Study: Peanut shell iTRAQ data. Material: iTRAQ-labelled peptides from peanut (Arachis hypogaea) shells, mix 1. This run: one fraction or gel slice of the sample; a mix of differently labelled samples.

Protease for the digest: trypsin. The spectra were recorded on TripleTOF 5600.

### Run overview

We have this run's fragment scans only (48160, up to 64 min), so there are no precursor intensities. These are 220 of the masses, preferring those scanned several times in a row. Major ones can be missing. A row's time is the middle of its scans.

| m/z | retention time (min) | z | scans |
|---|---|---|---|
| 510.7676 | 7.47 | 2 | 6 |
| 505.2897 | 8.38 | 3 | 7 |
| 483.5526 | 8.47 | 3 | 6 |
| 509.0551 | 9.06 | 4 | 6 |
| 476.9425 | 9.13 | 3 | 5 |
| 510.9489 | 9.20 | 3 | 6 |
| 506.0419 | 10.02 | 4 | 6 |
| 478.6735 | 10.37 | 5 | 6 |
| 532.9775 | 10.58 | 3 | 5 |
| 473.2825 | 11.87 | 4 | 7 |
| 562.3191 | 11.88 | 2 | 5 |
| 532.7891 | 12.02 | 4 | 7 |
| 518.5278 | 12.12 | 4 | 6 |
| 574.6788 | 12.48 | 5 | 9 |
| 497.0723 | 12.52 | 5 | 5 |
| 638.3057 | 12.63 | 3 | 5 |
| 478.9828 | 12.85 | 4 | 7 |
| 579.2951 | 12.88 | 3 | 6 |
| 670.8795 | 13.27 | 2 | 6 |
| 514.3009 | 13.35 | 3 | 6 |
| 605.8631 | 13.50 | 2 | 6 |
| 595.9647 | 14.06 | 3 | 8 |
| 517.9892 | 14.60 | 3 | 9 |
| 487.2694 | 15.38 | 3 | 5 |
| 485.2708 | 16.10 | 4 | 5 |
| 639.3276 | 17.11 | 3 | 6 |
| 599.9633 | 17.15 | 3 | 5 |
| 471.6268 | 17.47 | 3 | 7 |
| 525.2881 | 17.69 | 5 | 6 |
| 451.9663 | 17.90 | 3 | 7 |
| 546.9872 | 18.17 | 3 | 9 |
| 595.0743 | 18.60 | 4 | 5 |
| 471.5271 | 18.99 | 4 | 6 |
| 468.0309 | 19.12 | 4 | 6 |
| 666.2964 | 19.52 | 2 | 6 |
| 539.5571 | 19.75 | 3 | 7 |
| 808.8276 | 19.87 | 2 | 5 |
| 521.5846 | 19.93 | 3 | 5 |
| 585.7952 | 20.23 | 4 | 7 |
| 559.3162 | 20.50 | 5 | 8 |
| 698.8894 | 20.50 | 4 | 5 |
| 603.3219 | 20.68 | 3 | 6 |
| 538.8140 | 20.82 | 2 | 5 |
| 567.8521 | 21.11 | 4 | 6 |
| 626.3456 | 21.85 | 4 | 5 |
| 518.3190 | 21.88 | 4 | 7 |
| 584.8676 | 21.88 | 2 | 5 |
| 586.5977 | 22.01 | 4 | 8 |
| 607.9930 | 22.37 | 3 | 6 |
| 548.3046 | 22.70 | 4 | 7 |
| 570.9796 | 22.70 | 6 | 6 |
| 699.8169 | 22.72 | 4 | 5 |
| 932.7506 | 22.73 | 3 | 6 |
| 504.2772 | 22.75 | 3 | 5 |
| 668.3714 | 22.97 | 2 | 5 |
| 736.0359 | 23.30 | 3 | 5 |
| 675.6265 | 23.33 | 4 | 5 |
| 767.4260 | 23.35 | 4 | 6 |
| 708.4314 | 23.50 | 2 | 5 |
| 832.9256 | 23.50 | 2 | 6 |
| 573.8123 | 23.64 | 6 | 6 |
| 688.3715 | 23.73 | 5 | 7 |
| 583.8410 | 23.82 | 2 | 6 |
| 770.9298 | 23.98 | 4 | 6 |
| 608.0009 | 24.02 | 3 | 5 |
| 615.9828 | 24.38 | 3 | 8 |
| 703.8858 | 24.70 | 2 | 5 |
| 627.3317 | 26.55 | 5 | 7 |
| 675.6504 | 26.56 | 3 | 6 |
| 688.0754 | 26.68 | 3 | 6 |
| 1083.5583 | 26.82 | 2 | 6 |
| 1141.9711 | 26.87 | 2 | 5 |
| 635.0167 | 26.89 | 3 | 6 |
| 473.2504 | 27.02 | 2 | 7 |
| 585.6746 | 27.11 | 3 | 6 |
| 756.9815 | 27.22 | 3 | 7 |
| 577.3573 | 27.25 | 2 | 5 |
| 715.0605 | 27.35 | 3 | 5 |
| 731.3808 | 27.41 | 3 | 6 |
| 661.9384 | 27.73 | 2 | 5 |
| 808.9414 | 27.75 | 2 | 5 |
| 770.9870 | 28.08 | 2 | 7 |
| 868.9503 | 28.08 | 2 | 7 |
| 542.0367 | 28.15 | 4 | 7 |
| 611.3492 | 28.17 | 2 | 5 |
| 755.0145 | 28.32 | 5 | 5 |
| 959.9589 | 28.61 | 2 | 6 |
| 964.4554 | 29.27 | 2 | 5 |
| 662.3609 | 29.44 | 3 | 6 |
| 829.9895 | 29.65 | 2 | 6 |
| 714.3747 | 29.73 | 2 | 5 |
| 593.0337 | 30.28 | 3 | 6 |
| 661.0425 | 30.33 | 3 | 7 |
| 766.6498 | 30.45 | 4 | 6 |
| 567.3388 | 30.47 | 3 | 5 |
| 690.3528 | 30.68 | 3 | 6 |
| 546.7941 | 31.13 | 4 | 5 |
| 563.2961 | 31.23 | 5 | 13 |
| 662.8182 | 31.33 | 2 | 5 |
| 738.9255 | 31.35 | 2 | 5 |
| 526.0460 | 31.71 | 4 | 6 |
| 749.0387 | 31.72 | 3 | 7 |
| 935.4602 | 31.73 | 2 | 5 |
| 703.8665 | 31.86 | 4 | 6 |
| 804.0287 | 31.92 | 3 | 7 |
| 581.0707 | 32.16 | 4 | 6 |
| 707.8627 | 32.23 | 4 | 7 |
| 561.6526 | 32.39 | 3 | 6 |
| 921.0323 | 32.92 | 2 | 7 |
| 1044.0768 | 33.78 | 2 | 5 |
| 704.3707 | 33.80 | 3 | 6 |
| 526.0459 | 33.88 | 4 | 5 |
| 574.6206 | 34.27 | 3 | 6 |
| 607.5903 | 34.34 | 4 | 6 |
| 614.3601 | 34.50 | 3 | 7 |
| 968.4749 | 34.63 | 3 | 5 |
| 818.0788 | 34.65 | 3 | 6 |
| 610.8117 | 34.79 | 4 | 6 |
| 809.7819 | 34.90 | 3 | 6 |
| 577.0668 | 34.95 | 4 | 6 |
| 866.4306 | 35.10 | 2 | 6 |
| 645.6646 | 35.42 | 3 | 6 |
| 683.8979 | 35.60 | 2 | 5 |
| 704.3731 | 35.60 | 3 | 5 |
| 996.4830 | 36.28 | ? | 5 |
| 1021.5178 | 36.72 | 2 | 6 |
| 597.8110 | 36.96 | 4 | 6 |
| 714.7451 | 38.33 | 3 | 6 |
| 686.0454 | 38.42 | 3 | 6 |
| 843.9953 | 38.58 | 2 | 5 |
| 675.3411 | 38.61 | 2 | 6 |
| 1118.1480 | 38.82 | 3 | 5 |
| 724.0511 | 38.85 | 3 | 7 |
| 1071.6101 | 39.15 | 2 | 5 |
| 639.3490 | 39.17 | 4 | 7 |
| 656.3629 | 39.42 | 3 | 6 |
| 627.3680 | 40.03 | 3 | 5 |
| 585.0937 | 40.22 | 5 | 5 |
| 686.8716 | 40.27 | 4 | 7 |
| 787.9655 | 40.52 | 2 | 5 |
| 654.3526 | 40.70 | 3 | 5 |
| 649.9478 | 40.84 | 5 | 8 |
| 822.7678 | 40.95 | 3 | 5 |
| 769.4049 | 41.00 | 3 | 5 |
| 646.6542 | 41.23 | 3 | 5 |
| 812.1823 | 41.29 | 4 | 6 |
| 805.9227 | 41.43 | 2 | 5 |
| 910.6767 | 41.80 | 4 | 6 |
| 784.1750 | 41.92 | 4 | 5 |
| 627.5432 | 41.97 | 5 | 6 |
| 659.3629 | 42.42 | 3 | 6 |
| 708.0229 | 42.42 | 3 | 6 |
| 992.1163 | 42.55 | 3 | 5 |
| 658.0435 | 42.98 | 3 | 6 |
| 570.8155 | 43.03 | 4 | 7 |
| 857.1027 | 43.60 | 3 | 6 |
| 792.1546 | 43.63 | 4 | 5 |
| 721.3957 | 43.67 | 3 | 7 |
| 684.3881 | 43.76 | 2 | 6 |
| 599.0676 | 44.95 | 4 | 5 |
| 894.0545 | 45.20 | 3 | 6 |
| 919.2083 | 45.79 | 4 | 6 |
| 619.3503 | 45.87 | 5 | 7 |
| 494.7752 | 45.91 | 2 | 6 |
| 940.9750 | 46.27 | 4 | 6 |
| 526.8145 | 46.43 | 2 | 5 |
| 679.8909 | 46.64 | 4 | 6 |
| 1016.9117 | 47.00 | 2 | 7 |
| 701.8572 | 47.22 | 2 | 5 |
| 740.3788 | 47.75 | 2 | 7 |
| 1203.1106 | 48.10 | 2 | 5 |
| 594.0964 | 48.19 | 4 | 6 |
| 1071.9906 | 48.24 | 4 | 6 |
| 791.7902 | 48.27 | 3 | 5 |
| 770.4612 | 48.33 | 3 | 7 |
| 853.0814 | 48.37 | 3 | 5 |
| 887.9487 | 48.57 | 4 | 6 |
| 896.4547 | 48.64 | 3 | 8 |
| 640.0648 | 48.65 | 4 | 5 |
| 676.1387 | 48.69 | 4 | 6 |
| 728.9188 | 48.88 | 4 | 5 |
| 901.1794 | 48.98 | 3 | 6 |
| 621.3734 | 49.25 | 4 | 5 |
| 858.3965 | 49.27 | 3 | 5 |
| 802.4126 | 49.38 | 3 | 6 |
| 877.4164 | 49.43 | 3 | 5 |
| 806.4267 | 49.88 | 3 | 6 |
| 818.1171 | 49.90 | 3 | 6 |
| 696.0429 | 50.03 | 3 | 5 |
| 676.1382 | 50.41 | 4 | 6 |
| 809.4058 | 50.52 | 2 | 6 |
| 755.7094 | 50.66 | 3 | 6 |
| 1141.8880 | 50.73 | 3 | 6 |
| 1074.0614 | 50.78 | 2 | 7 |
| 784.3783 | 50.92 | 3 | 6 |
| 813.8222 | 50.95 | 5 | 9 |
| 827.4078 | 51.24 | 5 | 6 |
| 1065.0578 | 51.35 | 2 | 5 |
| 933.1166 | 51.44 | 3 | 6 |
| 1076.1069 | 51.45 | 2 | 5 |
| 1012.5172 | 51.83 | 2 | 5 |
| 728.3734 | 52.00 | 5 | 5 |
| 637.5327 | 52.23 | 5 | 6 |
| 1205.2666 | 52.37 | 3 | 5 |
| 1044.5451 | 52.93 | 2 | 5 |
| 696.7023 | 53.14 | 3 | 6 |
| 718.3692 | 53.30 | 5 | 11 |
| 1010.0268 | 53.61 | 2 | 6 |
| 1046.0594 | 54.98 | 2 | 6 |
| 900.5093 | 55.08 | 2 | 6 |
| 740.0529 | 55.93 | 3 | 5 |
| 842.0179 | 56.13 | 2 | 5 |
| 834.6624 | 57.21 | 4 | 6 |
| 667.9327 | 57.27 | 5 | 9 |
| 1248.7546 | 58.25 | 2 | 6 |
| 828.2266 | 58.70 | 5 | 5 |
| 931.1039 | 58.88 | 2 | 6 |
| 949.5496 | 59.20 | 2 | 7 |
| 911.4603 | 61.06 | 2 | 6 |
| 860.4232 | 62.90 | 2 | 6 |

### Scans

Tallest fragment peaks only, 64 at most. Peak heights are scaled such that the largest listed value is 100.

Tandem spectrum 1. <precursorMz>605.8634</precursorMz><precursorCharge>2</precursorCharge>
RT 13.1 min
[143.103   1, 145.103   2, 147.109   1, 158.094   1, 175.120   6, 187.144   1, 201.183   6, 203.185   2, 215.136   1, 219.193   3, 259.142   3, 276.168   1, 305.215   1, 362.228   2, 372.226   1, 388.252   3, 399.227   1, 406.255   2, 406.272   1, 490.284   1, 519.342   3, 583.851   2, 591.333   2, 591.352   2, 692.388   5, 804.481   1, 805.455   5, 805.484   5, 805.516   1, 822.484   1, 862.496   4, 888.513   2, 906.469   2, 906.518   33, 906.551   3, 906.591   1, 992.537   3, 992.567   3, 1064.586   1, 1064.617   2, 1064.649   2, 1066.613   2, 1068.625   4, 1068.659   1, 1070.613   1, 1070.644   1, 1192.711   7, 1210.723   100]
Matched peaks:
- y1, 175.120
- y6, 692.388
- y7, 805.484
- b2, 519.342
- y2-NH3, 259.142
- b1, 406.255
- y5, 591.352
- b5-H2O, 804.481
- tag ion, 305.215
- y2, 276.168
- b5, 822.484
- y3-NH3, 372.226
- y1-NH3, 158.094
Peptide call: [iTRAQ8plex]-TLTTTLTR - fairly confident, 90%
Protein: E1 ubiquitin-activating enzyme (Ahy_A07g032472, A0A445C6Y4)

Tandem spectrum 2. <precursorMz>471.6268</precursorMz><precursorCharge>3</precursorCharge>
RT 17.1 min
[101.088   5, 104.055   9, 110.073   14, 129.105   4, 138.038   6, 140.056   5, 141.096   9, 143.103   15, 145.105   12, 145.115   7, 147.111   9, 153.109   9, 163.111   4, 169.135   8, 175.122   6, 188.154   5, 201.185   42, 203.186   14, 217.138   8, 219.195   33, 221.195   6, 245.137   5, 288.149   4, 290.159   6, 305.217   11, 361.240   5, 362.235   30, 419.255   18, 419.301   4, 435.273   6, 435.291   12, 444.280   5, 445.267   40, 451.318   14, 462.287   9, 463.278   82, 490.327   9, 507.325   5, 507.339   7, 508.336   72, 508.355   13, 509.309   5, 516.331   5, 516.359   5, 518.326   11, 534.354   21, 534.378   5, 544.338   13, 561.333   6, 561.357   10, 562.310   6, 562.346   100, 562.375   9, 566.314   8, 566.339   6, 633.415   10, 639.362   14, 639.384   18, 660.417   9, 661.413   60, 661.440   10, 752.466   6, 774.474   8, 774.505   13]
Matched peaks:
- b3, 562.346
- b2, 463.278
- y2, 508.336
- b4, 661.413
- b2-H2O, 445.267
- b1, 362.235
- a3, 534.354
- y3, 639.384
- y1, 451.318
- b5, 774.505
- b3-H2O, 544.338
- a2, 435.291
- imm. M, 104.055
- y2-H2O, 490.327
- y4, 752.466
Peptide call: [iTRAQ8plex]-GTVVLMGK[iTRAQ8plex] - confident, 99%
Protein: a variant or close relative of Lipoxygenase (DS421_19g647410, A0A6B9V5K7)

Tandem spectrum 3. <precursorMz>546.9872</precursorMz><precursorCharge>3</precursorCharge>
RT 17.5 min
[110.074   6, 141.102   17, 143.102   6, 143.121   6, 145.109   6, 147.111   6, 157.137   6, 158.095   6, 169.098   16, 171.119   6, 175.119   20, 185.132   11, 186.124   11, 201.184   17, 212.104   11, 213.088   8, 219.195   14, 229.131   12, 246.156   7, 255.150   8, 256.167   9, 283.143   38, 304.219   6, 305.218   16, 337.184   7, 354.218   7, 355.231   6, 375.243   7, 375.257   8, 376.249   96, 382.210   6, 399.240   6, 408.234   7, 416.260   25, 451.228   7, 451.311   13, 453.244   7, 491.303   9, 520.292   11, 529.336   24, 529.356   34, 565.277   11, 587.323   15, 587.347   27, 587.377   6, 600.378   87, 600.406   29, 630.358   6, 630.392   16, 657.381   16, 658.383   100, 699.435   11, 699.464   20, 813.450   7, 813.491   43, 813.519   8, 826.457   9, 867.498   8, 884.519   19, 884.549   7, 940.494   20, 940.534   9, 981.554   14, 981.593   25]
Matched peaks:
- b5, 658.383
- b1, 376.249
- y6, 600.378
- y8, 813.491
- int. PAN, 283.143
- y5, 529.356
- b4, 587.347
- y10, 981.593
- y4, 416.260
- y7, 699.464
- y1, 175.119
- y9, 884.519
- int. AP-CO, 141.102
- int. AP, 169.098
- a5, 630.392
- y2-NH3, 229.131
- int. PGG, 212.104
- b7, 826.457
- int. AIA, 256.167
- y10^2, 491.303
- b8, 940.534
- y9-NH3, 867.498
- y2, 246.156
- int. PANVA, 453.244
- int. PGGAPA, 451.228
- y1-NH3, 158.095
- y4-NH3, 399.240
- int. PANV, 382.210
- int. VAIA, 355.231
Peptide call: [iTRAQ8plex]-APGGAPANVAIAVAR - confident, 99%
Protein: fructokinase (Ahy_A08g039047, A0A445BV50)

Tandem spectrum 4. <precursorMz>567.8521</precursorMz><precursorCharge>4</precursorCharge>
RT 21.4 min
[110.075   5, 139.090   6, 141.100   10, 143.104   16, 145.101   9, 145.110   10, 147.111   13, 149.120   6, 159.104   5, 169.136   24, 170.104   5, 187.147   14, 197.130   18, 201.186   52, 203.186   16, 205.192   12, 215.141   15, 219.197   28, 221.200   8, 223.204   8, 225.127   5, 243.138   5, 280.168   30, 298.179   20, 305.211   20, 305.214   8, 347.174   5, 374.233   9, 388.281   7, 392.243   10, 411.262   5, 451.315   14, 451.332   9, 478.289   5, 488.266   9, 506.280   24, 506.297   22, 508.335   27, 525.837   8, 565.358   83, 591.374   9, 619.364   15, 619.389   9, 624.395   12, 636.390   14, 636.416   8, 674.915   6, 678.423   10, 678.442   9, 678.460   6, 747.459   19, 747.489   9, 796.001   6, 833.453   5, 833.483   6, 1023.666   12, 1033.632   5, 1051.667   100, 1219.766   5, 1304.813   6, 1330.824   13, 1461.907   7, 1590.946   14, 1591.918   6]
Matched peaks:
- b4, 1051.667
- y3, 565.358
- y2, 508.335
- b2, 506.280
- tag ion, 305.211
- b3, 619.364
- b9, 1590.946
- y1, 451.315
- b7-H2O, 1330.824
- b6^2, 624.395
- a4, 1023.666
- b1, 392.243
- a3, 591.374
- b2-H2O, 488.266
- y4, 678.442
- b8, 1461.907
- b7^2, 674.915
- b4-H2O, 1033.632
- a2, 478.289
Peptide call: [iTRAQ8plex]-SNLK[iTRAQ8plex]PVTLELGGK[iTRAQ8plex] - confident, 99%
Protein: aldehyde dehydrogenase (NAD(+)) (Ahy_B03g062736, A0A444ZVP7)

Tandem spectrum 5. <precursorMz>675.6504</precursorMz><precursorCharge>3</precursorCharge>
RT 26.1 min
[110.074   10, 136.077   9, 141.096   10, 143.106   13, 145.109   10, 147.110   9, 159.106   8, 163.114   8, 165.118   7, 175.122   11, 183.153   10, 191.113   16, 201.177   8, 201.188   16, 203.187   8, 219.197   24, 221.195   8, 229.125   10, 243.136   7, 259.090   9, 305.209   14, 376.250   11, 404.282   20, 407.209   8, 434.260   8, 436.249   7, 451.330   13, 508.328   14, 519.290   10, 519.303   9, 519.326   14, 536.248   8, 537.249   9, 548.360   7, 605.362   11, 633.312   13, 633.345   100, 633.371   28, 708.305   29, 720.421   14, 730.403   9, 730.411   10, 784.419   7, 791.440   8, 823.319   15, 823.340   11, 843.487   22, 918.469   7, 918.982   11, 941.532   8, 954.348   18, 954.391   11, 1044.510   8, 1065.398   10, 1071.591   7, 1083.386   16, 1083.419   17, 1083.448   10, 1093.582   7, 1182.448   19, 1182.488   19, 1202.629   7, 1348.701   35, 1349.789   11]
Matched peaks:
- b3, 633.345
- y6, 708.305
- b5, 843.487
- b1, 404.282
- y10, 1182.488
- y8, 954.348
- y9, 1083.419
- y7, 823.319
- a3, 605.362
- y1, 175.122
- y9-H2O, 1065.398
- b4, 730.403
- b2, 519.303
- y4, 536.248
- y3, 407.209
- b7, 1071.591
- b8, 1202.629
Peptide call: [iTRAQ8plex]-VDNPIVEMDGDEMTR - confident, 99%
Protein: Isocitrate dehydrogenase [NADP] (Ahy_A07g032256, A0A444YCA5)

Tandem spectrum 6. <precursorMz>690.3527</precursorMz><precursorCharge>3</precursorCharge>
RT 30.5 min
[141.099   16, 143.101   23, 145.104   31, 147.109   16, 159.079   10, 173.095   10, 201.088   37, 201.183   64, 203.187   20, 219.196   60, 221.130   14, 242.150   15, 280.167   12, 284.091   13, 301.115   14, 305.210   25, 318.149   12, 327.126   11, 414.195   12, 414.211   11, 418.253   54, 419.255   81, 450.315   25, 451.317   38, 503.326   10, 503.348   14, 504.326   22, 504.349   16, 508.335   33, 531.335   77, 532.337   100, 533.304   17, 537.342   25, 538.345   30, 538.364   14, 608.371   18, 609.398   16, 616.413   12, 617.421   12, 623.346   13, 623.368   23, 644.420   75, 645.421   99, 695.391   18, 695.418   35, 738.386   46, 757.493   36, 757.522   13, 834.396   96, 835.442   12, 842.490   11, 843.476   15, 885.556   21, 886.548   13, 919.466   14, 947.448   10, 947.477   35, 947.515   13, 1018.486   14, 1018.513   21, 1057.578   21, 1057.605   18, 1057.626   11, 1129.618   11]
Matched peaks:
- b5, 834.396
- y4, 738.386
- y1, 451.317
- b6, 947.477
- y2, 508.335
- tag ion, 305.210
- y3, 623.368
- b7, 1018.513
- b2, 533.304
Peptide call: [iTRAQ8plex]-PMEDGLAEAIDDGK[iTRAQ8plex] - confident, 99%
Protein: Tr-type G domain-containing protein (Ahy_B08g091358, A0A444Y212)

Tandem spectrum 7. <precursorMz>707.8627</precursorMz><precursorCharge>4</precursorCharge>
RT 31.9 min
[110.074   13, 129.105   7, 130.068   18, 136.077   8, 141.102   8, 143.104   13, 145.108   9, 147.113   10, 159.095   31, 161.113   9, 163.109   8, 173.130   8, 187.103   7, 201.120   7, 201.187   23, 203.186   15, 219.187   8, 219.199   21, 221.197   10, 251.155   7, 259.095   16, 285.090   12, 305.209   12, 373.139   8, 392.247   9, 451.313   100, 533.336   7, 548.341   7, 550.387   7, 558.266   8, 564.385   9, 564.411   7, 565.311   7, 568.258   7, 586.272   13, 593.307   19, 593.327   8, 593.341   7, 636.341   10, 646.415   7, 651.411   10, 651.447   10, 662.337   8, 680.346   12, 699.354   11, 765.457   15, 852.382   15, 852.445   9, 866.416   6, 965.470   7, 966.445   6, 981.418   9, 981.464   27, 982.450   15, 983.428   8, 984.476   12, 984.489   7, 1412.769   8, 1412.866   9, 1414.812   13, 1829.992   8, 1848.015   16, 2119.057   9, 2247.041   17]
Matched peaks:
- y1, 451.313
- b6, 981.464
- b18-H2O, 2247.041
- y14, 1848.015
- imm. H, 110.074
- b4, 680.346
- b1, 392.247
- imm. Y, 136.077
- b3, 593.327
- b4-H2O, 662.337
- y14-H2O, 1829.992
- y2, 564.411
- b5, 866.416
Peptide call: [iTRAQ8plex]-SSNSWDPSYTHIGIDVNSIK[iTRAQ8plex] - fairly confident, 90%
Protein: Legume lectin domain-containing protein (Ahy_A09g041451, A0A445BCT0)

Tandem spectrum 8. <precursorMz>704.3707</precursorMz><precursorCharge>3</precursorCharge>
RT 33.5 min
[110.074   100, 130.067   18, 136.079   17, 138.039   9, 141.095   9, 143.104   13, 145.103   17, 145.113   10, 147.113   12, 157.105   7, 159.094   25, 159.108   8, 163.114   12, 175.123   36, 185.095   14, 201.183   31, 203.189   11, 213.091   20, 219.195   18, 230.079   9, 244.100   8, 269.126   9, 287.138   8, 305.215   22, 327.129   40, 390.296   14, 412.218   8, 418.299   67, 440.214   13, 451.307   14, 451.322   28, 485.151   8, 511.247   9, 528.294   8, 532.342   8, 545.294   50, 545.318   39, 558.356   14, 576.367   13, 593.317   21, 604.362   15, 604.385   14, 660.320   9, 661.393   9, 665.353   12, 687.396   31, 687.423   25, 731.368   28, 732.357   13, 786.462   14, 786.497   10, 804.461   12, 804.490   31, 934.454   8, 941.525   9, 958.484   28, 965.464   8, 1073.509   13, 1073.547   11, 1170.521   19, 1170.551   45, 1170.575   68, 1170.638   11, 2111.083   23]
Matched peaks:
- imm. H, 110.074
- y10, 1170.575
- b1, 418.299
- y4, 545.294
- int. PDN, 327.129
- b4, 804.490
- y6, 731.368
- y8, 958.484
- imm. W, 159.094
- b3-H2O, 687.423
- a1, 390.296
- b2, 604.385
- int. PDNI, 440.214
- y9, 1073.509
- b4-H2O, 786.497
- y5, 660.320
- int. PDNIA, 511.247
- y2-NH3, 287.138
Peptide call: [iTRAQ8plex]-IWTVHPDNIADQLER - confident, 99%
Protein: Phospholipase A-2-activating protein (Ahy_B03g068150, A0A445A8S8)

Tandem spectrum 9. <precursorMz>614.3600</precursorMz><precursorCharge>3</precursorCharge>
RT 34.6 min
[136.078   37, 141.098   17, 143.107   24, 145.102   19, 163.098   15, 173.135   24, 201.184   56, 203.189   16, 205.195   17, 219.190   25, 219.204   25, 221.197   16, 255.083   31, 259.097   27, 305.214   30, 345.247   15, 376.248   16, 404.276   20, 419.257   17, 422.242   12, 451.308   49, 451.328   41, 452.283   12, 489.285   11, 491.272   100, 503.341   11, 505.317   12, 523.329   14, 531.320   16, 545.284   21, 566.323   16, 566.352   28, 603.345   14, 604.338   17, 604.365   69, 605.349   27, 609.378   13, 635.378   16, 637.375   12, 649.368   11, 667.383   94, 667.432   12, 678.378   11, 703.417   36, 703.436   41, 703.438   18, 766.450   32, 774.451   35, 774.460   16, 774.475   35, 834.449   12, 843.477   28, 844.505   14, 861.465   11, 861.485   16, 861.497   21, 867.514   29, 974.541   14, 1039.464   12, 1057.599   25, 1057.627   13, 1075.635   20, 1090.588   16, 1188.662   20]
Matched peaks:
- b2, 491.272
- y3, 667.383
- b3, 604.365
- b4, 703.436
- y4, 766.450
- tag ion, 305.214
- y5, 867.514
- y2, 566.352
- b6-H2O, 843.477
- b6, 861.497
- b8, 1075.635
- b1, 376.248
- b5, 774.460
- b8-H2O, 1057.627
- y11^3, 489.285
Peptide call: [iTRAQ8plex]-ADLVASLTVTDK[iTRAQ8plex] - confident, 99%
Protein: a variant or close relative of Mitochondrial outer membrane protein porin (Ahy_A10g047731, A0A445B3G3)

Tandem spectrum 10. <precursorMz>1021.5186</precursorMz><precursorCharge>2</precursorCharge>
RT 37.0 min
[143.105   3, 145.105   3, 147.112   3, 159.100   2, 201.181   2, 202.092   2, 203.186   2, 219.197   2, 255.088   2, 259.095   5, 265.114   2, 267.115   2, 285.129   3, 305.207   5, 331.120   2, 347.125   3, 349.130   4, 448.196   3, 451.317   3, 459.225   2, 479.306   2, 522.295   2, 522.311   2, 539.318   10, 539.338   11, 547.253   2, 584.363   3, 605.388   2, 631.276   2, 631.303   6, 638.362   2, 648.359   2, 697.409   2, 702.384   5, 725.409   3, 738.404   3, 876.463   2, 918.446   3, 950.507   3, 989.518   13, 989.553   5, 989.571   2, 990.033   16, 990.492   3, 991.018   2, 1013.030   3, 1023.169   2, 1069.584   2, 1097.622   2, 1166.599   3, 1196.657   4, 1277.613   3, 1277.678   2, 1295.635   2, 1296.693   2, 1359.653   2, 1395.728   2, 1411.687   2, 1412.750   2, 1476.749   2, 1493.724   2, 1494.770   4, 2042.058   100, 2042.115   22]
Matched peaks:
- precursor, 2042.058
- y5, 539.338
- y6, 702.384
- y10, 1166.599
- y11-H2O, 1277.613
- precursor-NH3^2, 1013.030
- y5-NH3, 522.311
- b3, 648.359
- y11, 1295.635
- y13-NH3, 1476.749
Peptide call: [iTRAQ8plex]-PM[Oxidation]VVETFSEYPPLGR - tentative, 50%
Protein: Elongation factor 1-alpha (Ahy_A09g041498, A0A445BD10), if the peptide is right

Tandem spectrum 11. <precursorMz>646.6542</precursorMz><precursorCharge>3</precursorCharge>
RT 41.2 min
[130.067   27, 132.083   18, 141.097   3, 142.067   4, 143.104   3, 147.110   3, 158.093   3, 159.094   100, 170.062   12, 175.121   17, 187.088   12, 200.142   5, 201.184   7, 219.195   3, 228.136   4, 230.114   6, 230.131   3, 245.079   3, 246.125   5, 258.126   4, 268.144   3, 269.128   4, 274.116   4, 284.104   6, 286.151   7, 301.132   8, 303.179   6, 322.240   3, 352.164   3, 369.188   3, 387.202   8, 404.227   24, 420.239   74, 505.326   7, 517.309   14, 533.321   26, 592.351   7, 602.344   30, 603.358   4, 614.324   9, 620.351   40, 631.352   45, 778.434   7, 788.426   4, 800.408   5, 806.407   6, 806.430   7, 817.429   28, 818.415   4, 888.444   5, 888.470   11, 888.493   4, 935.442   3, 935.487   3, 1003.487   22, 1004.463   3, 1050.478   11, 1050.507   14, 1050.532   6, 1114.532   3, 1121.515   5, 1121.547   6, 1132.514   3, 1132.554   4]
Matched peaks:
- imm. W, 159.094
- b1, 420.239
- y5, 631.352
- b3, 620.351
- b3-H2O, 602.344
- y6, 817.429
- b2, 533.321
- y3, 404.227
- y8, 1003.487
- y1, 175.121
- b6, 1050.507
- y4, 517.309
- y7, 888.470
- y5-NH3, 614.324
- int. WN, 301.132
- y3-NH3, 387.202
- b4, 806.430
- y2-NH3, 286.151
- a2, 505.326
- a3, 592.351
- y2, 303.179
- b7, 1121.547
- int. TQ, 230.114
- int. SW-CO, 246.125
- y6-NH3, 800.408
- int. NI, 228.136
- y9, 1132.554
- int. SW, 274.116
- b4-H2O, 788.426
- y1-NH3, 158.093
- y9-H2O, 1114.532
- int. ED, 245.079
- b5, 935.487
Peptide call: [iTRAQ8plex]-DLSWEDAWNITQR - confident, 99%
Protein: Alpha-1,4 glucan phosphorylase (Ahy_A10g047551, A0A445B2U3)

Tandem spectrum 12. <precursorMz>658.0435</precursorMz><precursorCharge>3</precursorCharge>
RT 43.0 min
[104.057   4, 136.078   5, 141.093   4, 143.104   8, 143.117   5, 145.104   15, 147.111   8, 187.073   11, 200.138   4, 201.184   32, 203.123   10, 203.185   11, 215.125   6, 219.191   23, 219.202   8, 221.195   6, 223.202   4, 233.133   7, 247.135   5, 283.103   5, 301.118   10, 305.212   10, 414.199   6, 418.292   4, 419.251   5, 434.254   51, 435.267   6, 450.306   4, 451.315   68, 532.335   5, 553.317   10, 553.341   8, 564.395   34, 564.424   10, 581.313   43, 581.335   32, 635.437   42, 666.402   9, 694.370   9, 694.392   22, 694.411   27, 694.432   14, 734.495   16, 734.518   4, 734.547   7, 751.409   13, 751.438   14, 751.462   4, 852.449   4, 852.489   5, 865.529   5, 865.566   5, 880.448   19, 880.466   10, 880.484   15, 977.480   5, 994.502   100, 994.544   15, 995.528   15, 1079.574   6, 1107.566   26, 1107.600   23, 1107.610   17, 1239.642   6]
Matched peaks:
- b6, 994.502
- y1, 451.315
- b1, 434.254
- b2, 581.313
- y3, 635.437
- y2, 564.395
- b3, 694.411
- b7, 1107.600
- b4, 751.438
- tag ion, 305.212
- b5, 880.466
- a3, 666.402
- int. IGEN, 414.199
- b6-NH3, 977.480
- y4, 734.518
Peptide call: [iTRAQ8plex]-EFIGENLMVAIK[iTRAQ8plex] - confident, 99%
Protein: GS catalytic domain-containing protein (Ahy_A02g005534, A0A445E722)

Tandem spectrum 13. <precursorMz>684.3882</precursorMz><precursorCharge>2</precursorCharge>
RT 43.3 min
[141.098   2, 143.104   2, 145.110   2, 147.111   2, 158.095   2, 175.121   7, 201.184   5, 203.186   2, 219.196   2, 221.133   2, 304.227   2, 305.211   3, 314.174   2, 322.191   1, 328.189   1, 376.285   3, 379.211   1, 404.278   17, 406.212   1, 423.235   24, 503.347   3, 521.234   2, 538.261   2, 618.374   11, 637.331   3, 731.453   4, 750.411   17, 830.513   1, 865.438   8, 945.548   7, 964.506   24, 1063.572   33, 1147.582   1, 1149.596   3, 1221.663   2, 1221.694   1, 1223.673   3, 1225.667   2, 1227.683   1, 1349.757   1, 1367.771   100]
Matched peaks:
- precursor, 1367.771
- y8, 964.506
- y3, 423.235
- y6, 750.411
- b1, 404.278
- b3, 618.374
- y7, 865.438
- y1, 175.121
- b6, 945.548
- b4, 731.453
- b2, 503.347
- tag ion, 305.211
- a1, 376.285
- y5, 637.331
- y4, 538.261
- y1-NH3, 158.095
- y4-NH3, 521.234
- y2, 322.191
- y3-NH3, 406.212
- b5, 830.513
Peptide call: [iTRAQ8plex]-VVDIVDTFR - confident, 99%
Protein: Translationally-controlled tumor protein homolog (DS421_19g652280, A0A6B9VAY7)

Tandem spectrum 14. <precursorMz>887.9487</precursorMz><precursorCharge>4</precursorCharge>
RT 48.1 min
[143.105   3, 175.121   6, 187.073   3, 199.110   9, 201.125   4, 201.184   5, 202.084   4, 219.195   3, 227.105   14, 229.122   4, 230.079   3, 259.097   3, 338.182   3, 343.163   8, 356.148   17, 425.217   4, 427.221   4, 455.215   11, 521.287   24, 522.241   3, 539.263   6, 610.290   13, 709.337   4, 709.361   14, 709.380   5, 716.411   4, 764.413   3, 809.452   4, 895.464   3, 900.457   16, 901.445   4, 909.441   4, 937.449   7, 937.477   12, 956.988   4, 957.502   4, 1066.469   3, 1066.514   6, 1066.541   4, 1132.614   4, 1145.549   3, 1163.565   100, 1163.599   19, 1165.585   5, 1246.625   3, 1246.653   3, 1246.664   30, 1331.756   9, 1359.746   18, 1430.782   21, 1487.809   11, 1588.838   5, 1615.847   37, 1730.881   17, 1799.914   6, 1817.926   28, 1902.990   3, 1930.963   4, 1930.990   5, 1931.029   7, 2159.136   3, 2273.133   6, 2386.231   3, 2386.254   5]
Matched peaks:
- y10, 1163.565
- b9, 1246.664
- b15, 1817.926
- b2, 521.287
- b11, 1430.782
- b10, 1359.746
- b14, 1730.881
- b15-H2O^2, 900.457
- y6, 709.361
- y5, 610.290
- y8, 937.477
- b12, 1487.809
- int. PEEV, 455.215
- a10, 1331.756
- int. IDN, 343.163
- b16, 1931.029
- y4, 539.263
- y1, 175.121
- b19, 2273.133
- b15-H2O, 1799.914
- y9, 1066.514
- b20, 2386.254
- y16-NH3^2, 901.445
- y3, 425.217
- b16-H2O^2, 956.988
- b8, 1132.614
- b16-NH3^2, 957.502
- int. SI, 201.125
- y10-H2O, 1145.549
- int. GE, 187.073
- b18, 2159.136
- y2, 338.182
- y4-NH3, 522.241
- b4, 764.413
Peptide call: [iTRAQ8plex]-TDSRPSIANLAGENSIIDNLPEEVVANSYR - confident, 99%
Protein: Iso-Ara h3 (Q0GM57)

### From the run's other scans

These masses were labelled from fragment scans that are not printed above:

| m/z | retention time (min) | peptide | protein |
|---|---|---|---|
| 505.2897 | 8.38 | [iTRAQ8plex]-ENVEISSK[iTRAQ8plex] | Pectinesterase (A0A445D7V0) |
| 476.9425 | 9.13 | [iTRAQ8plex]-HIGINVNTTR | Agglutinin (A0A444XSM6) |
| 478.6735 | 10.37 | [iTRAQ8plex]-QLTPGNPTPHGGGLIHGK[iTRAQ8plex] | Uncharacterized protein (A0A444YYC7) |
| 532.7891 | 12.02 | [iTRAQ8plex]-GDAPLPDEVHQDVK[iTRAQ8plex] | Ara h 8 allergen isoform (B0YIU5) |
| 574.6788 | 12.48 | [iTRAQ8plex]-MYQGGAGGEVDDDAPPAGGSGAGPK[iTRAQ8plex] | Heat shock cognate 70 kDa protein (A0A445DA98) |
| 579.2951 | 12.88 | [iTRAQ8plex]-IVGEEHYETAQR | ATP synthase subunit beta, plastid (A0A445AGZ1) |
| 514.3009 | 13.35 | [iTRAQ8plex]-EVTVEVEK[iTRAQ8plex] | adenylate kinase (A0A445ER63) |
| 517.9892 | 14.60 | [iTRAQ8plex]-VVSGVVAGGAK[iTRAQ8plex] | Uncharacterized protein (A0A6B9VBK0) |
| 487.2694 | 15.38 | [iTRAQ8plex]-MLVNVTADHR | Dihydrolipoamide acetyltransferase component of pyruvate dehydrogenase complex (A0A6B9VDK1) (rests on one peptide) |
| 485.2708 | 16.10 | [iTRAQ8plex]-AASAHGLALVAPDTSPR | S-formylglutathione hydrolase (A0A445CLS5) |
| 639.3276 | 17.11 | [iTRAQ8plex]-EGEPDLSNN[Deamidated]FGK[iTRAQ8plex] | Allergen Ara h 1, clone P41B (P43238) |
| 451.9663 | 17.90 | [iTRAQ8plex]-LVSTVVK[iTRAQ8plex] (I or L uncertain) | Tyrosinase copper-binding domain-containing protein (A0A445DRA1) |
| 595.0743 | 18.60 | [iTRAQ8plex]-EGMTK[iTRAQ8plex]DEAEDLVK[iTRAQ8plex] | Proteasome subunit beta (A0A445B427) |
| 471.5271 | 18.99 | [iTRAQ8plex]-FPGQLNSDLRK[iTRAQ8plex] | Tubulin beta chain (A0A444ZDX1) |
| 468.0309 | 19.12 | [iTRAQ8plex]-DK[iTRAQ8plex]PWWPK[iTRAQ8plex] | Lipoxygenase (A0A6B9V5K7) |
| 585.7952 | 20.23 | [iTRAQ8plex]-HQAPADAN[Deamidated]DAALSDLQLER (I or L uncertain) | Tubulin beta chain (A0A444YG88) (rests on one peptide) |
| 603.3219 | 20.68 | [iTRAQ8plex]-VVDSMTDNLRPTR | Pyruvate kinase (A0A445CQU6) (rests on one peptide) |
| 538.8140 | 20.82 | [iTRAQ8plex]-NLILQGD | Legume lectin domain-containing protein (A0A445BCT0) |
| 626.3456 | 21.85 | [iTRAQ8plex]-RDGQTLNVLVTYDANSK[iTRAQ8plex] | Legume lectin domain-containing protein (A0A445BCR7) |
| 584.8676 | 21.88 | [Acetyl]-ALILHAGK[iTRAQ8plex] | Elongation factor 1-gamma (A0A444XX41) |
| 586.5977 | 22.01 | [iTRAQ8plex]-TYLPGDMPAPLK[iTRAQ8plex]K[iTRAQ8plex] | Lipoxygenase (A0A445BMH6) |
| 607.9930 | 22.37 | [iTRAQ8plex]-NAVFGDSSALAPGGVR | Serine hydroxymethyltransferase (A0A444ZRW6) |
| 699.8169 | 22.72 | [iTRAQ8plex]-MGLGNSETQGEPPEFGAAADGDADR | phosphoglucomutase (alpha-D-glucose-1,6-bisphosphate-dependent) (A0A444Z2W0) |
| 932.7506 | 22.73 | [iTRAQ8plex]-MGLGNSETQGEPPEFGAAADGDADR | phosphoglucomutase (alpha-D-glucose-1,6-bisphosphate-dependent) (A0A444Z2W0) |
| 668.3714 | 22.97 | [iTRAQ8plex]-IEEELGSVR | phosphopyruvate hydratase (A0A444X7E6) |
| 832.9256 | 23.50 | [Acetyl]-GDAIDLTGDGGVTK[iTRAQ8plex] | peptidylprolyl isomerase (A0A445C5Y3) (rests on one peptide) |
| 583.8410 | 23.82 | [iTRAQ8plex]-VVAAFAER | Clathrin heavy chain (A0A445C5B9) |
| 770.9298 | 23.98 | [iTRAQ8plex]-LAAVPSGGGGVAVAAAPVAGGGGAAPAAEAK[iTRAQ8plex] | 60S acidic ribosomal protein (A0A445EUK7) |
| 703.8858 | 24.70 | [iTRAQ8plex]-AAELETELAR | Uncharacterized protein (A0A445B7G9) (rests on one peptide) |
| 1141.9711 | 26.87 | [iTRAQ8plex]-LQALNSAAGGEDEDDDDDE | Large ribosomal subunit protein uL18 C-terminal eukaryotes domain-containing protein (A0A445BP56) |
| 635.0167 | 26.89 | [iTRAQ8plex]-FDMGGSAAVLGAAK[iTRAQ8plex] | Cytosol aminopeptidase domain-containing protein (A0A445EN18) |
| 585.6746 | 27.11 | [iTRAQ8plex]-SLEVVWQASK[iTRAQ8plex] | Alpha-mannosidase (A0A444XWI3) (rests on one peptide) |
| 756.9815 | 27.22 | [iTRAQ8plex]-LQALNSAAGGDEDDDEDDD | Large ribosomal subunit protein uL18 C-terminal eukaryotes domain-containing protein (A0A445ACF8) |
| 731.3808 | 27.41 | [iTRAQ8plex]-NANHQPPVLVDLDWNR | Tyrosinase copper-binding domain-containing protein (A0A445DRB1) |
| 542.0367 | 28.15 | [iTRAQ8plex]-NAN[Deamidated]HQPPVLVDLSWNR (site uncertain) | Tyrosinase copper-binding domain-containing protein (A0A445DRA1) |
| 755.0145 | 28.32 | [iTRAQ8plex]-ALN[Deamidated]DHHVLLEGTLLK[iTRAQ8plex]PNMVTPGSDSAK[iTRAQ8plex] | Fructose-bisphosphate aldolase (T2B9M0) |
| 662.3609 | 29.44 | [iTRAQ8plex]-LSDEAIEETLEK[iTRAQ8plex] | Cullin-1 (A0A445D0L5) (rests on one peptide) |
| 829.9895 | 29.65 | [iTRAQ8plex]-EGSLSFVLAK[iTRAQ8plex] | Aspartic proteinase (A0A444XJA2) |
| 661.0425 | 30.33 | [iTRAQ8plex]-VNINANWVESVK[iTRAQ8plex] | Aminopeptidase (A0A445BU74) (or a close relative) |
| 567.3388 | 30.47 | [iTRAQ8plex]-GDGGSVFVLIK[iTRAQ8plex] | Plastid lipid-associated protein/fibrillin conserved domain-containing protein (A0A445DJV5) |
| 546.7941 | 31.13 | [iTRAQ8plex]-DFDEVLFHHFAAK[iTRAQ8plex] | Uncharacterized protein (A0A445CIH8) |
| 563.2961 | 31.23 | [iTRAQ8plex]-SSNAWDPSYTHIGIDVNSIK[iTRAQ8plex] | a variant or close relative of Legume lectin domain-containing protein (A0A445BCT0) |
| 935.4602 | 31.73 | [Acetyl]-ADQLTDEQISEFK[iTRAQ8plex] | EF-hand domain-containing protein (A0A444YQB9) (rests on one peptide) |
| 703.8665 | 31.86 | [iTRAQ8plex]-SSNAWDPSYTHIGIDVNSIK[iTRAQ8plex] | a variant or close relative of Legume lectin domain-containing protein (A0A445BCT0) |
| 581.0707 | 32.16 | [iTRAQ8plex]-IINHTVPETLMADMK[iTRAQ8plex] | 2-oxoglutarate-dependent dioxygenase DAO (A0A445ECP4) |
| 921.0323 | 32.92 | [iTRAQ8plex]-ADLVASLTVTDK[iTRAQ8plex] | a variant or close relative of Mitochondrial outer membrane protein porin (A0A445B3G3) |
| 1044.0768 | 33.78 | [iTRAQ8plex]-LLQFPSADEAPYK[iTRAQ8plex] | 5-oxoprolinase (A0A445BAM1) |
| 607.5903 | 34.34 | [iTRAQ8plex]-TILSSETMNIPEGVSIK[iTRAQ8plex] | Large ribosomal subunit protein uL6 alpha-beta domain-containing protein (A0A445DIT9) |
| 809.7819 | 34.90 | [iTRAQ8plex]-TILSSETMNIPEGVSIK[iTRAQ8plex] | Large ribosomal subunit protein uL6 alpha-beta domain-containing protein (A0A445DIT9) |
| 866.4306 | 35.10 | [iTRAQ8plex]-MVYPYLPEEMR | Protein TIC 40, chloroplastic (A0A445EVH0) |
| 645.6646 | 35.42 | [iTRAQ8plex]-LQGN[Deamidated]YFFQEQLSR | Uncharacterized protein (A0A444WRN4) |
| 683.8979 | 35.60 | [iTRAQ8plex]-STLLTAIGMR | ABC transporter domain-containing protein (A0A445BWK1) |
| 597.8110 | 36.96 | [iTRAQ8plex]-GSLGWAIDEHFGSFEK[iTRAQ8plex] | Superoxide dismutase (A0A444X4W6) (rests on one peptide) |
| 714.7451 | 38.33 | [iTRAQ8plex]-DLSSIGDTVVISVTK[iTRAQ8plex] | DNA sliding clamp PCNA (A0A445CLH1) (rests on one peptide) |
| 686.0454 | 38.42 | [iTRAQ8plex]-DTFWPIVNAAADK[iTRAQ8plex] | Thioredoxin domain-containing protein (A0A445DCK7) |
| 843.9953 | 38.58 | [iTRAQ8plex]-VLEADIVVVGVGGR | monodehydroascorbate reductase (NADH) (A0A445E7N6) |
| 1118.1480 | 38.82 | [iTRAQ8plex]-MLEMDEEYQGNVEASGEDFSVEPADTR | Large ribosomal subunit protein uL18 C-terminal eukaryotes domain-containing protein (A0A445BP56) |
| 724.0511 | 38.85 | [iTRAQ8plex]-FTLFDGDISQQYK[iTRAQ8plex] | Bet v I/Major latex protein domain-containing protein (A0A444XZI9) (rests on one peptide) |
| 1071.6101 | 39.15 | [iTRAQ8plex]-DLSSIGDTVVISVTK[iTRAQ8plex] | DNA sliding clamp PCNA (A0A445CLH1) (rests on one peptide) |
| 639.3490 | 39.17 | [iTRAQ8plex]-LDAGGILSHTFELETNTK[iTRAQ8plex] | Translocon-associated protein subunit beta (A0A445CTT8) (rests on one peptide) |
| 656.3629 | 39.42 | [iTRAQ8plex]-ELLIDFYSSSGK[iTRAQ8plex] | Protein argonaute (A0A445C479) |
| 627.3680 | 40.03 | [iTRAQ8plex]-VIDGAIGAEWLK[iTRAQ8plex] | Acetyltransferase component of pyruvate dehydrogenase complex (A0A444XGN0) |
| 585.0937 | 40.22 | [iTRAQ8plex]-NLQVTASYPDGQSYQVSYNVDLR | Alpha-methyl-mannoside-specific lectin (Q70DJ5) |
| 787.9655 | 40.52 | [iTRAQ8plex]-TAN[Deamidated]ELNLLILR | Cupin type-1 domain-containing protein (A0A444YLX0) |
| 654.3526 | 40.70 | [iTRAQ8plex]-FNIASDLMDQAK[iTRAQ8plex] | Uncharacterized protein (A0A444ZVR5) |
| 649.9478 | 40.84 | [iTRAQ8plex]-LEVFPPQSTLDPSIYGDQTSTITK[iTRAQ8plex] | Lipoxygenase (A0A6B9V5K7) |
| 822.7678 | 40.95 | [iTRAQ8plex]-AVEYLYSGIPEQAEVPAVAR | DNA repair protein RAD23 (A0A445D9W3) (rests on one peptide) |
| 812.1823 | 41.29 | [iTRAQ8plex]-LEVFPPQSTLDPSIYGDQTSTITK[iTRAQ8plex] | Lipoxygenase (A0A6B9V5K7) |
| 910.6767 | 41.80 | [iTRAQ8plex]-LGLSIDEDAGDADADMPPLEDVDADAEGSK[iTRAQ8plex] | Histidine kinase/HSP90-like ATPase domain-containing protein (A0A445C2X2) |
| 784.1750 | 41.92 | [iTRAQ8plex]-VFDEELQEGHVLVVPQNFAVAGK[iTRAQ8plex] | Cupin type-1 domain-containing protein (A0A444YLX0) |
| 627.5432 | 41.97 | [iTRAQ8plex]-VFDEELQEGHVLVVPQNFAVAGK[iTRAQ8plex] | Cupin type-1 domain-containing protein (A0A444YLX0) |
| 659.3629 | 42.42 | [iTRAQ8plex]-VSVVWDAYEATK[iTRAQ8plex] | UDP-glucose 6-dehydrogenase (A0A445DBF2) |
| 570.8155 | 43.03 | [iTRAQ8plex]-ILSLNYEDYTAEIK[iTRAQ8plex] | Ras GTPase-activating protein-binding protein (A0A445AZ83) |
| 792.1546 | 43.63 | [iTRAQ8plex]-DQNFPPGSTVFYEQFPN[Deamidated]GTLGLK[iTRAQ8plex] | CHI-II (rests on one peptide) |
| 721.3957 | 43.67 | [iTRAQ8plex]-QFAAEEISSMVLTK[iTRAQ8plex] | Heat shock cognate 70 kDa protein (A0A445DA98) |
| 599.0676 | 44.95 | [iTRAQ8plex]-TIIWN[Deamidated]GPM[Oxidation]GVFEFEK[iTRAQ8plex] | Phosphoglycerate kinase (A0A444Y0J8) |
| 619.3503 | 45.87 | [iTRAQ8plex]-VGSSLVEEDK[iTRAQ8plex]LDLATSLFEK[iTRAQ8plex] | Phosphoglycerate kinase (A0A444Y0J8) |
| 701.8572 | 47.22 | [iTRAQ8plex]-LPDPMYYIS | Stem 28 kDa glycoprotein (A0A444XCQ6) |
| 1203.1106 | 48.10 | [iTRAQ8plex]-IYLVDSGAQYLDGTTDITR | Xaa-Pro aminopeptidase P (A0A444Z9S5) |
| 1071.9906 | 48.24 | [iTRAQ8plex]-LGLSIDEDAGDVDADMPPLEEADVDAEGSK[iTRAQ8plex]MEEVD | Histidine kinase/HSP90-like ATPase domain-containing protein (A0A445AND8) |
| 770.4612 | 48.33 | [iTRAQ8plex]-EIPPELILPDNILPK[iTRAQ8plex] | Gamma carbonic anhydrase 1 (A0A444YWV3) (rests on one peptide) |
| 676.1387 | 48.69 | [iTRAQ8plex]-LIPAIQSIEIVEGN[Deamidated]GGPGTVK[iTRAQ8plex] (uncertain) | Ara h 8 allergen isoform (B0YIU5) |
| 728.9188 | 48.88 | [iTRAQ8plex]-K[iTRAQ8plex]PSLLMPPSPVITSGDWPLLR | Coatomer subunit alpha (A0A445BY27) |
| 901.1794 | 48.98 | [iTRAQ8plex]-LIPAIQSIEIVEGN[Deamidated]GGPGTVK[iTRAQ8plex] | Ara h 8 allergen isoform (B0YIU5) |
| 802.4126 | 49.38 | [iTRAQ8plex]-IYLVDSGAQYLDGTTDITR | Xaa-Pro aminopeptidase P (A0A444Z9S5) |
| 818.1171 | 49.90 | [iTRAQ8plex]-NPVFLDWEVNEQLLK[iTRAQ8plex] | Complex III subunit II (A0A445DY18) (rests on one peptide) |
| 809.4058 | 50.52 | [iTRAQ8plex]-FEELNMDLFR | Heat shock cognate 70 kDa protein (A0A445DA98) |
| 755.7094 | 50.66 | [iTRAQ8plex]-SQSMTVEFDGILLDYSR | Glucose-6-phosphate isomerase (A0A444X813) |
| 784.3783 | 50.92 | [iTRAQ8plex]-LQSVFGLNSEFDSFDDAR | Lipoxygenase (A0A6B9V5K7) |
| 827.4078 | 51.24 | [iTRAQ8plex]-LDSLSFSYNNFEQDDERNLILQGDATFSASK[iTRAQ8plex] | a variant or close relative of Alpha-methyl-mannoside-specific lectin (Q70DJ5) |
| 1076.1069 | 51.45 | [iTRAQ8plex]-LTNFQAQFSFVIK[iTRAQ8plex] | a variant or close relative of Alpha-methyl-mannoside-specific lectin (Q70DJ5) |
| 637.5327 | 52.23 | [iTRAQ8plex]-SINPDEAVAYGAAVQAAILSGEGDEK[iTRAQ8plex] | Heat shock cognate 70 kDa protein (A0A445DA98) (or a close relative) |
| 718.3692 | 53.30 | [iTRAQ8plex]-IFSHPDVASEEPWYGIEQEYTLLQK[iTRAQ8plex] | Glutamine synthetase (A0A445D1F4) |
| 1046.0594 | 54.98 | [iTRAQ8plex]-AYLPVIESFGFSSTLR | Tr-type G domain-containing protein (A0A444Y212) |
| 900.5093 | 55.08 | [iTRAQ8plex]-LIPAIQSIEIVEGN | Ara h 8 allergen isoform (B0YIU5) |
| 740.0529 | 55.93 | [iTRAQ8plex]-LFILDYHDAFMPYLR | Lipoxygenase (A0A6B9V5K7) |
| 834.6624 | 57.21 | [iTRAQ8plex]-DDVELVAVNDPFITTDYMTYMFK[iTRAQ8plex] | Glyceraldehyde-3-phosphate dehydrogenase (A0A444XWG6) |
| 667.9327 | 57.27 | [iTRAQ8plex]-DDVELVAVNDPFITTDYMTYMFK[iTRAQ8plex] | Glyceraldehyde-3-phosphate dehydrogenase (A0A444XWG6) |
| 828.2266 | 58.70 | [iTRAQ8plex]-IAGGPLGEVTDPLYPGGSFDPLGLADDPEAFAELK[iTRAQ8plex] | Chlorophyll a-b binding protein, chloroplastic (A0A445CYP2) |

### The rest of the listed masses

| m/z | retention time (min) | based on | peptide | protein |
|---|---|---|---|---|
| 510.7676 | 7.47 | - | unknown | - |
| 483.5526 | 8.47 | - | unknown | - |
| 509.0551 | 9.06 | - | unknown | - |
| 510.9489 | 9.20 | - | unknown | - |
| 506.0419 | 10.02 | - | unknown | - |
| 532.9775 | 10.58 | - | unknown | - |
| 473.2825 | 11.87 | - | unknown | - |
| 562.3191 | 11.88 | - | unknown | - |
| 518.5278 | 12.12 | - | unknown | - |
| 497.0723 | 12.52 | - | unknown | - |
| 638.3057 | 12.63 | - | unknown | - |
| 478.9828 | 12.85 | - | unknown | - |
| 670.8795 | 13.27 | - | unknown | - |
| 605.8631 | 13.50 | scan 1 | [iTRAQ8plex]-TLTTTLTR | E1 ubiquitin-activating enzyme (A0A445C6Y4) |
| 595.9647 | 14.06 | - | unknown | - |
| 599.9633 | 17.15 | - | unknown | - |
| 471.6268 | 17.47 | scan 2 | [iTRAQ8plex]-GTVVLMGK[iTRAQ8plex] | a variant or close relative of Lipoxygenase (A0A6B9V5K7) |
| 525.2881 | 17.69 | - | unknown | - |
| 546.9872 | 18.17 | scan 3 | [iTRAQ8plex]-APGGAPANVAIAVAR | fructokinase (A0A445BV50) |
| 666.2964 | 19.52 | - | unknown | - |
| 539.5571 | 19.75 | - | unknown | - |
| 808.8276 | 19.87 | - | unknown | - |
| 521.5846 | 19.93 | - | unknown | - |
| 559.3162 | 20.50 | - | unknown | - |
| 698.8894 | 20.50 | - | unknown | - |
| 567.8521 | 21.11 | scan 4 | [iTRAQ8plex]-SNLK[iTRAQ8plex]PVTLELGGK[iTRAQ8plex] | aldehyde dehydrogenase (NAD(+)) (A0A444ZVP7) |
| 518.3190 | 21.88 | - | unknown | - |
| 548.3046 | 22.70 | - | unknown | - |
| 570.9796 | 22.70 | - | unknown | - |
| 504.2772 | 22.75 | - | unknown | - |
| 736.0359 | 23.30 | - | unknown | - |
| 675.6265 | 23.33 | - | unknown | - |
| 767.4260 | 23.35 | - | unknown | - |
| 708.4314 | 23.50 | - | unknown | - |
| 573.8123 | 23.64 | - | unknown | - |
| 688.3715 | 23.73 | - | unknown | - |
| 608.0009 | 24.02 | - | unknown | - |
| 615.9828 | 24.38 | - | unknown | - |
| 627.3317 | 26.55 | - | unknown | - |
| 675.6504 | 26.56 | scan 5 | [iTRAQ8plex]-VDNPIVEMDGDEMTR | Isocitrate dehydrogenase [NADP] (A0A444YCA5) |
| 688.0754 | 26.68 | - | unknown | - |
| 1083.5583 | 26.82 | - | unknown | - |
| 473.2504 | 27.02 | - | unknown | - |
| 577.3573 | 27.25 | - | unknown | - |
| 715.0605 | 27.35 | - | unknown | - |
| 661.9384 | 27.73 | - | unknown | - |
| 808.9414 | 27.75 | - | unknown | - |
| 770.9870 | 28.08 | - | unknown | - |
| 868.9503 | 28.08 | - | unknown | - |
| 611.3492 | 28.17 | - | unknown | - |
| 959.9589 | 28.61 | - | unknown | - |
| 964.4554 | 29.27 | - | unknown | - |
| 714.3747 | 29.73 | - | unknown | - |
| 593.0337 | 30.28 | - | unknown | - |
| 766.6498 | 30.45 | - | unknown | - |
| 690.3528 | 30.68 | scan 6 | [iTRAQ8plex]-PMEDGLAEAIDDGK[iTRAQ8plex] | Tr-type G domain-containing protein (A0A444Y212) |
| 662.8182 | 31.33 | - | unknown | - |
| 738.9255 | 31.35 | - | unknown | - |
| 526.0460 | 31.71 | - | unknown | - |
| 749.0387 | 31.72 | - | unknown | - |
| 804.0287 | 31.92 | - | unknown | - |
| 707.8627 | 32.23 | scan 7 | [iTRAQ8plex]-SSNSWDPSYTHIGIDVNSIK[iTRAQ8plex] | Legume lectin domain-containing protein (A0A445BCT0) |
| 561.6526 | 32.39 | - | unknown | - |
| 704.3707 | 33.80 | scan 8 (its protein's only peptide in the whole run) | [iTRAQ8plex]-IWTVHPDNIADQLER | Phospholipase A-2-activating protein (A0A445A8S8) (rests on one peptide) |
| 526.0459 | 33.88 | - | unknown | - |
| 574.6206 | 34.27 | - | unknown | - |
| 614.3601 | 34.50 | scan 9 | [iTRAQ8plex]-ADLVASLTVTDK[iTRAQ8plex] | a variant or close relative of Mitochondrial outer membrane protein porin (A0A445B3G3) |
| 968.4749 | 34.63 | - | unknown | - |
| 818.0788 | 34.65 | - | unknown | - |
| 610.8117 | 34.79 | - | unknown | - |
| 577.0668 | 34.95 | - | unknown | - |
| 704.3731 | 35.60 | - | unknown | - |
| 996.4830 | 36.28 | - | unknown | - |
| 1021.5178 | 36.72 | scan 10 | [iTRAQ8plex]-PM[Oxidation]VVETFSEYPPLGR (only a guess) | Elongation factor 1-alpha (A0A445BD10), if the peptide is right |
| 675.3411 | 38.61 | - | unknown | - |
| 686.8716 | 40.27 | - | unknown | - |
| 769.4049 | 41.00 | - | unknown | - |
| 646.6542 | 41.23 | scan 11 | [iTRAQ8plex]-DLSWEDAWNITQR | Alpha-1,4 glucan phosphorylase (A0A445B2U3) |
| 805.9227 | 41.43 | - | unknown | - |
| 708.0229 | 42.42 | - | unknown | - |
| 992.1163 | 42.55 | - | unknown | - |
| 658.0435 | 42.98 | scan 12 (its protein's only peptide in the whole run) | [iTRAQ8plex]-EFIGENLMVAIK[iTRAQ8plex] | GS catalytic domain-containing protein (A0A445E722) (rests on one peptide) |
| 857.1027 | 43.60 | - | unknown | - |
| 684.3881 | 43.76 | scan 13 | [iTRAQ8plex]-VVDIVDTFR | Translationally-controlled tumor protein homolog (A0A6B9VAY7) |
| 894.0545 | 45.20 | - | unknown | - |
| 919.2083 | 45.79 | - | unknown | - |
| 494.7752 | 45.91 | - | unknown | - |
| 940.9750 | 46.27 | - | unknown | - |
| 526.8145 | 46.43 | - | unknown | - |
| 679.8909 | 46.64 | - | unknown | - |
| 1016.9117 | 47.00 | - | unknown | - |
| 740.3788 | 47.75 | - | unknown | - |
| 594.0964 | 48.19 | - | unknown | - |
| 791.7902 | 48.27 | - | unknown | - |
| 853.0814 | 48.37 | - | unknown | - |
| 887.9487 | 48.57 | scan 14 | [iTRAQ8plex]-TDSRPSIANLAGENSIIDNLPEEVVANSYR | Iso-Ara h3 (Q0GM57) |
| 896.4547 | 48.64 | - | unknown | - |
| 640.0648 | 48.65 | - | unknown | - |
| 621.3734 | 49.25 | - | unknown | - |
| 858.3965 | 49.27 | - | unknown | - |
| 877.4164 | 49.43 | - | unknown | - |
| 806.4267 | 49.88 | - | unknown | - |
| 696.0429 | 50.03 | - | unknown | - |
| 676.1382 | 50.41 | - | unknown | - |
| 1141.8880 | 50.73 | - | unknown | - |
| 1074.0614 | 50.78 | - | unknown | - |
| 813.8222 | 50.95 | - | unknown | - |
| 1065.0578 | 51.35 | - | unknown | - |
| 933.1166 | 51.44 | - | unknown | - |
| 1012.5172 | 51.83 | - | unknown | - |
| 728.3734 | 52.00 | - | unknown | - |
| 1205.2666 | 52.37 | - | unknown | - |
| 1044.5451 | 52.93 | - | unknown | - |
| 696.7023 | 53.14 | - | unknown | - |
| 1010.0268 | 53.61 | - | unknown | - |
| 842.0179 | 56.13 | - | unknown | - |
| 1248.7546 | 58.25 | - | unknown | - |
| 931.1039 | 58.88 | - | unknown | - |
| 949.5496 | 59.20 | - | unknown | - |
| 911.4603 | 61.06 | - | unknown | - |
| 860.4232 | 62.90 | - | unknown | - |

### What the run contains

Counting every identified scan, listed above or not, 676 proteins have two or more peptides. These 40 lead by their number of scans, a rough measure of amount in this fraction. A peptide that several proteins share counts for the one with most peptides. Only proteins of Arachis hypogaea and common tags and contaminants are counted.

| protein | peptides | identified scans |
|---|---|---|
| Alpha-methyl-mannoside-specific lectin (Q70DJ5) | 16 | 595 |
| Legume lectin domain-containing protein (Ahy_A09g041451, A0A445BCT0) | 17 | 231 |
| Legume lectin domain-containing protein (Ahy_A09g041438, A0A445BCR7) | 7 | 165 |
| Heat shock cognate 70 kDa protein (Ahy_A04g017187, A0A445DA98) | 21 | 121 |
| Uncharacterized protein (Ahy_B03g067931, A0A445A8H5) | 3 | 110 |
| Lipoxygenase (DS421_19g647410, A0A6B9V5K7) | 22 | 107 |
| Ribulose bisphosphate carboxylase large chain (rbcL, A0A191UJ50) | 7 | 90 |
| Ara h 8 allergen isoform (Ahy_Scaffold6g108211, B0YIU5) | 12 | 80 |
| Glyceraldehyde-3-phosphate dehydrogenase (Ahy_B08g088981, A0A444XWG6) | 17 | 76 |
| phosphopyruvate hydratase (Ahy_B06g082926, A0A444YP26) | 7 | 60 |
| Lipoxygenase (Ahy_A09g045482, A0A445BMH6) | 15 | 58 |
| Catalase (Ahy_A08g037744, A0A445BRP0) | 19 | 52 |
| aldehyde dehydrogenase (NAD(+)) (Ahy_B03g062736, A0A444ZVP7) | 4 | 48 |
| Luminal-binding protein (Ahy_B03g064609, A0A444ZZY1) | 8 | 44 |
| Superoxide dismutase [Cu-Zn] (Ahy_A06g027455, A0A445CNQ2) | 2 | 39 |
| Cupin type-1 domain-containing protein (Ahy_A06g027766, A0A445CPR7) | 13 | 37 |
| Large ribosomal subunit protein uL6 alpha-beta domain-containing protein (Ahy_A04g020925, A0A445DIT9) | 6 | 37 |
| Malate dehydrogenase (Ahy_B03g066347, A0A445A3S6) | 5 | 35 |
| Allergen Ara h 1, clone P41B (P43238) | 15 | 34 |
| Calnexin homolog (Ahy_A03g012339, A0A445DT61) | 3 | 34 |
| Glutamine synthetase (Ahy_A05g022752, A0A445D1F4) | 5 | 33 |
| Aminopeptidase (Ahy_A08g038721, A0A445BU74) | 10 | 32 |
| Uncharacterized protein (Ahy_B05g074259, A0A444YYC7) | 7 | 32 |
| ATP synthase subunit alpha (atp1, A0A8F2YUP9) | 5 | 32 |
| Vacuolar proton pump subunit B (Ahy_A09g041904, A0A445BE58) | 10 | 31 |
| fructokinase (Ahy_A08g039047, A0A445BV50) | 7 | 31 |
| Fructose-bisphosphate aldolase (Ahy_A07g032979, T2B9M0) | 6 | 31 |
| Cupin type-1 domain-containing protein (Ahy_B06g081740, A0A444YLX0) | 5 | 31 |
| monodehydroascorbate reductase (NADH) (Ahy_A02g005596, A0A445E7N6) | 5 | 31 |
| 60S acidic ribosomal protein P3 (Ahy_A03g010636, A0A445DN04) | 4 | 31 |
| Glucose-6-phosphate isomerase (Ahy_B10g105390, A0A444X813) | 6 | 29 |
| Tyrosinase copper-binding domain-containing protein (Ahy_A03g011634, A0A445DRA1) | 5 | 29 |
| NADH dehydrogenase [ubiquinone] iron-sulfur protein 1, mitochondrial (Ahy_A03g011295, A0A445DQB8) | 8 | 28 |
| Aconitate hydratase (Ahy_A03g015651, A0A445E1C3) | 10 | 27 |
| ATP synthase subunit beta, plastid (Ahy_B02g059665, A0A445AGZ1) | 8 | 27 |
| Uncharacterized protein (Ahy_A05g023646, A0A445D4P4) | 6 | 27 |
| Histidine kinase/HSP90-like ATPase domain-containing protein (Ahy_B01g052015, A0A445AND8) | 5 | 27 |
| phosphopyruvate hydratase (Ahy_B05g074162, A0A444YY24) | 3 | 27 |
| Legume lectin domain-containing protein (Ahy_A07g036498, A0A445CGD5) | 2 | 27 |
| 5-methyltetrahydropteroyltriglutamate--homocysteine S-methyltransferase (Ahy_B06g084100, A0A444YR86) | 10 | 26 |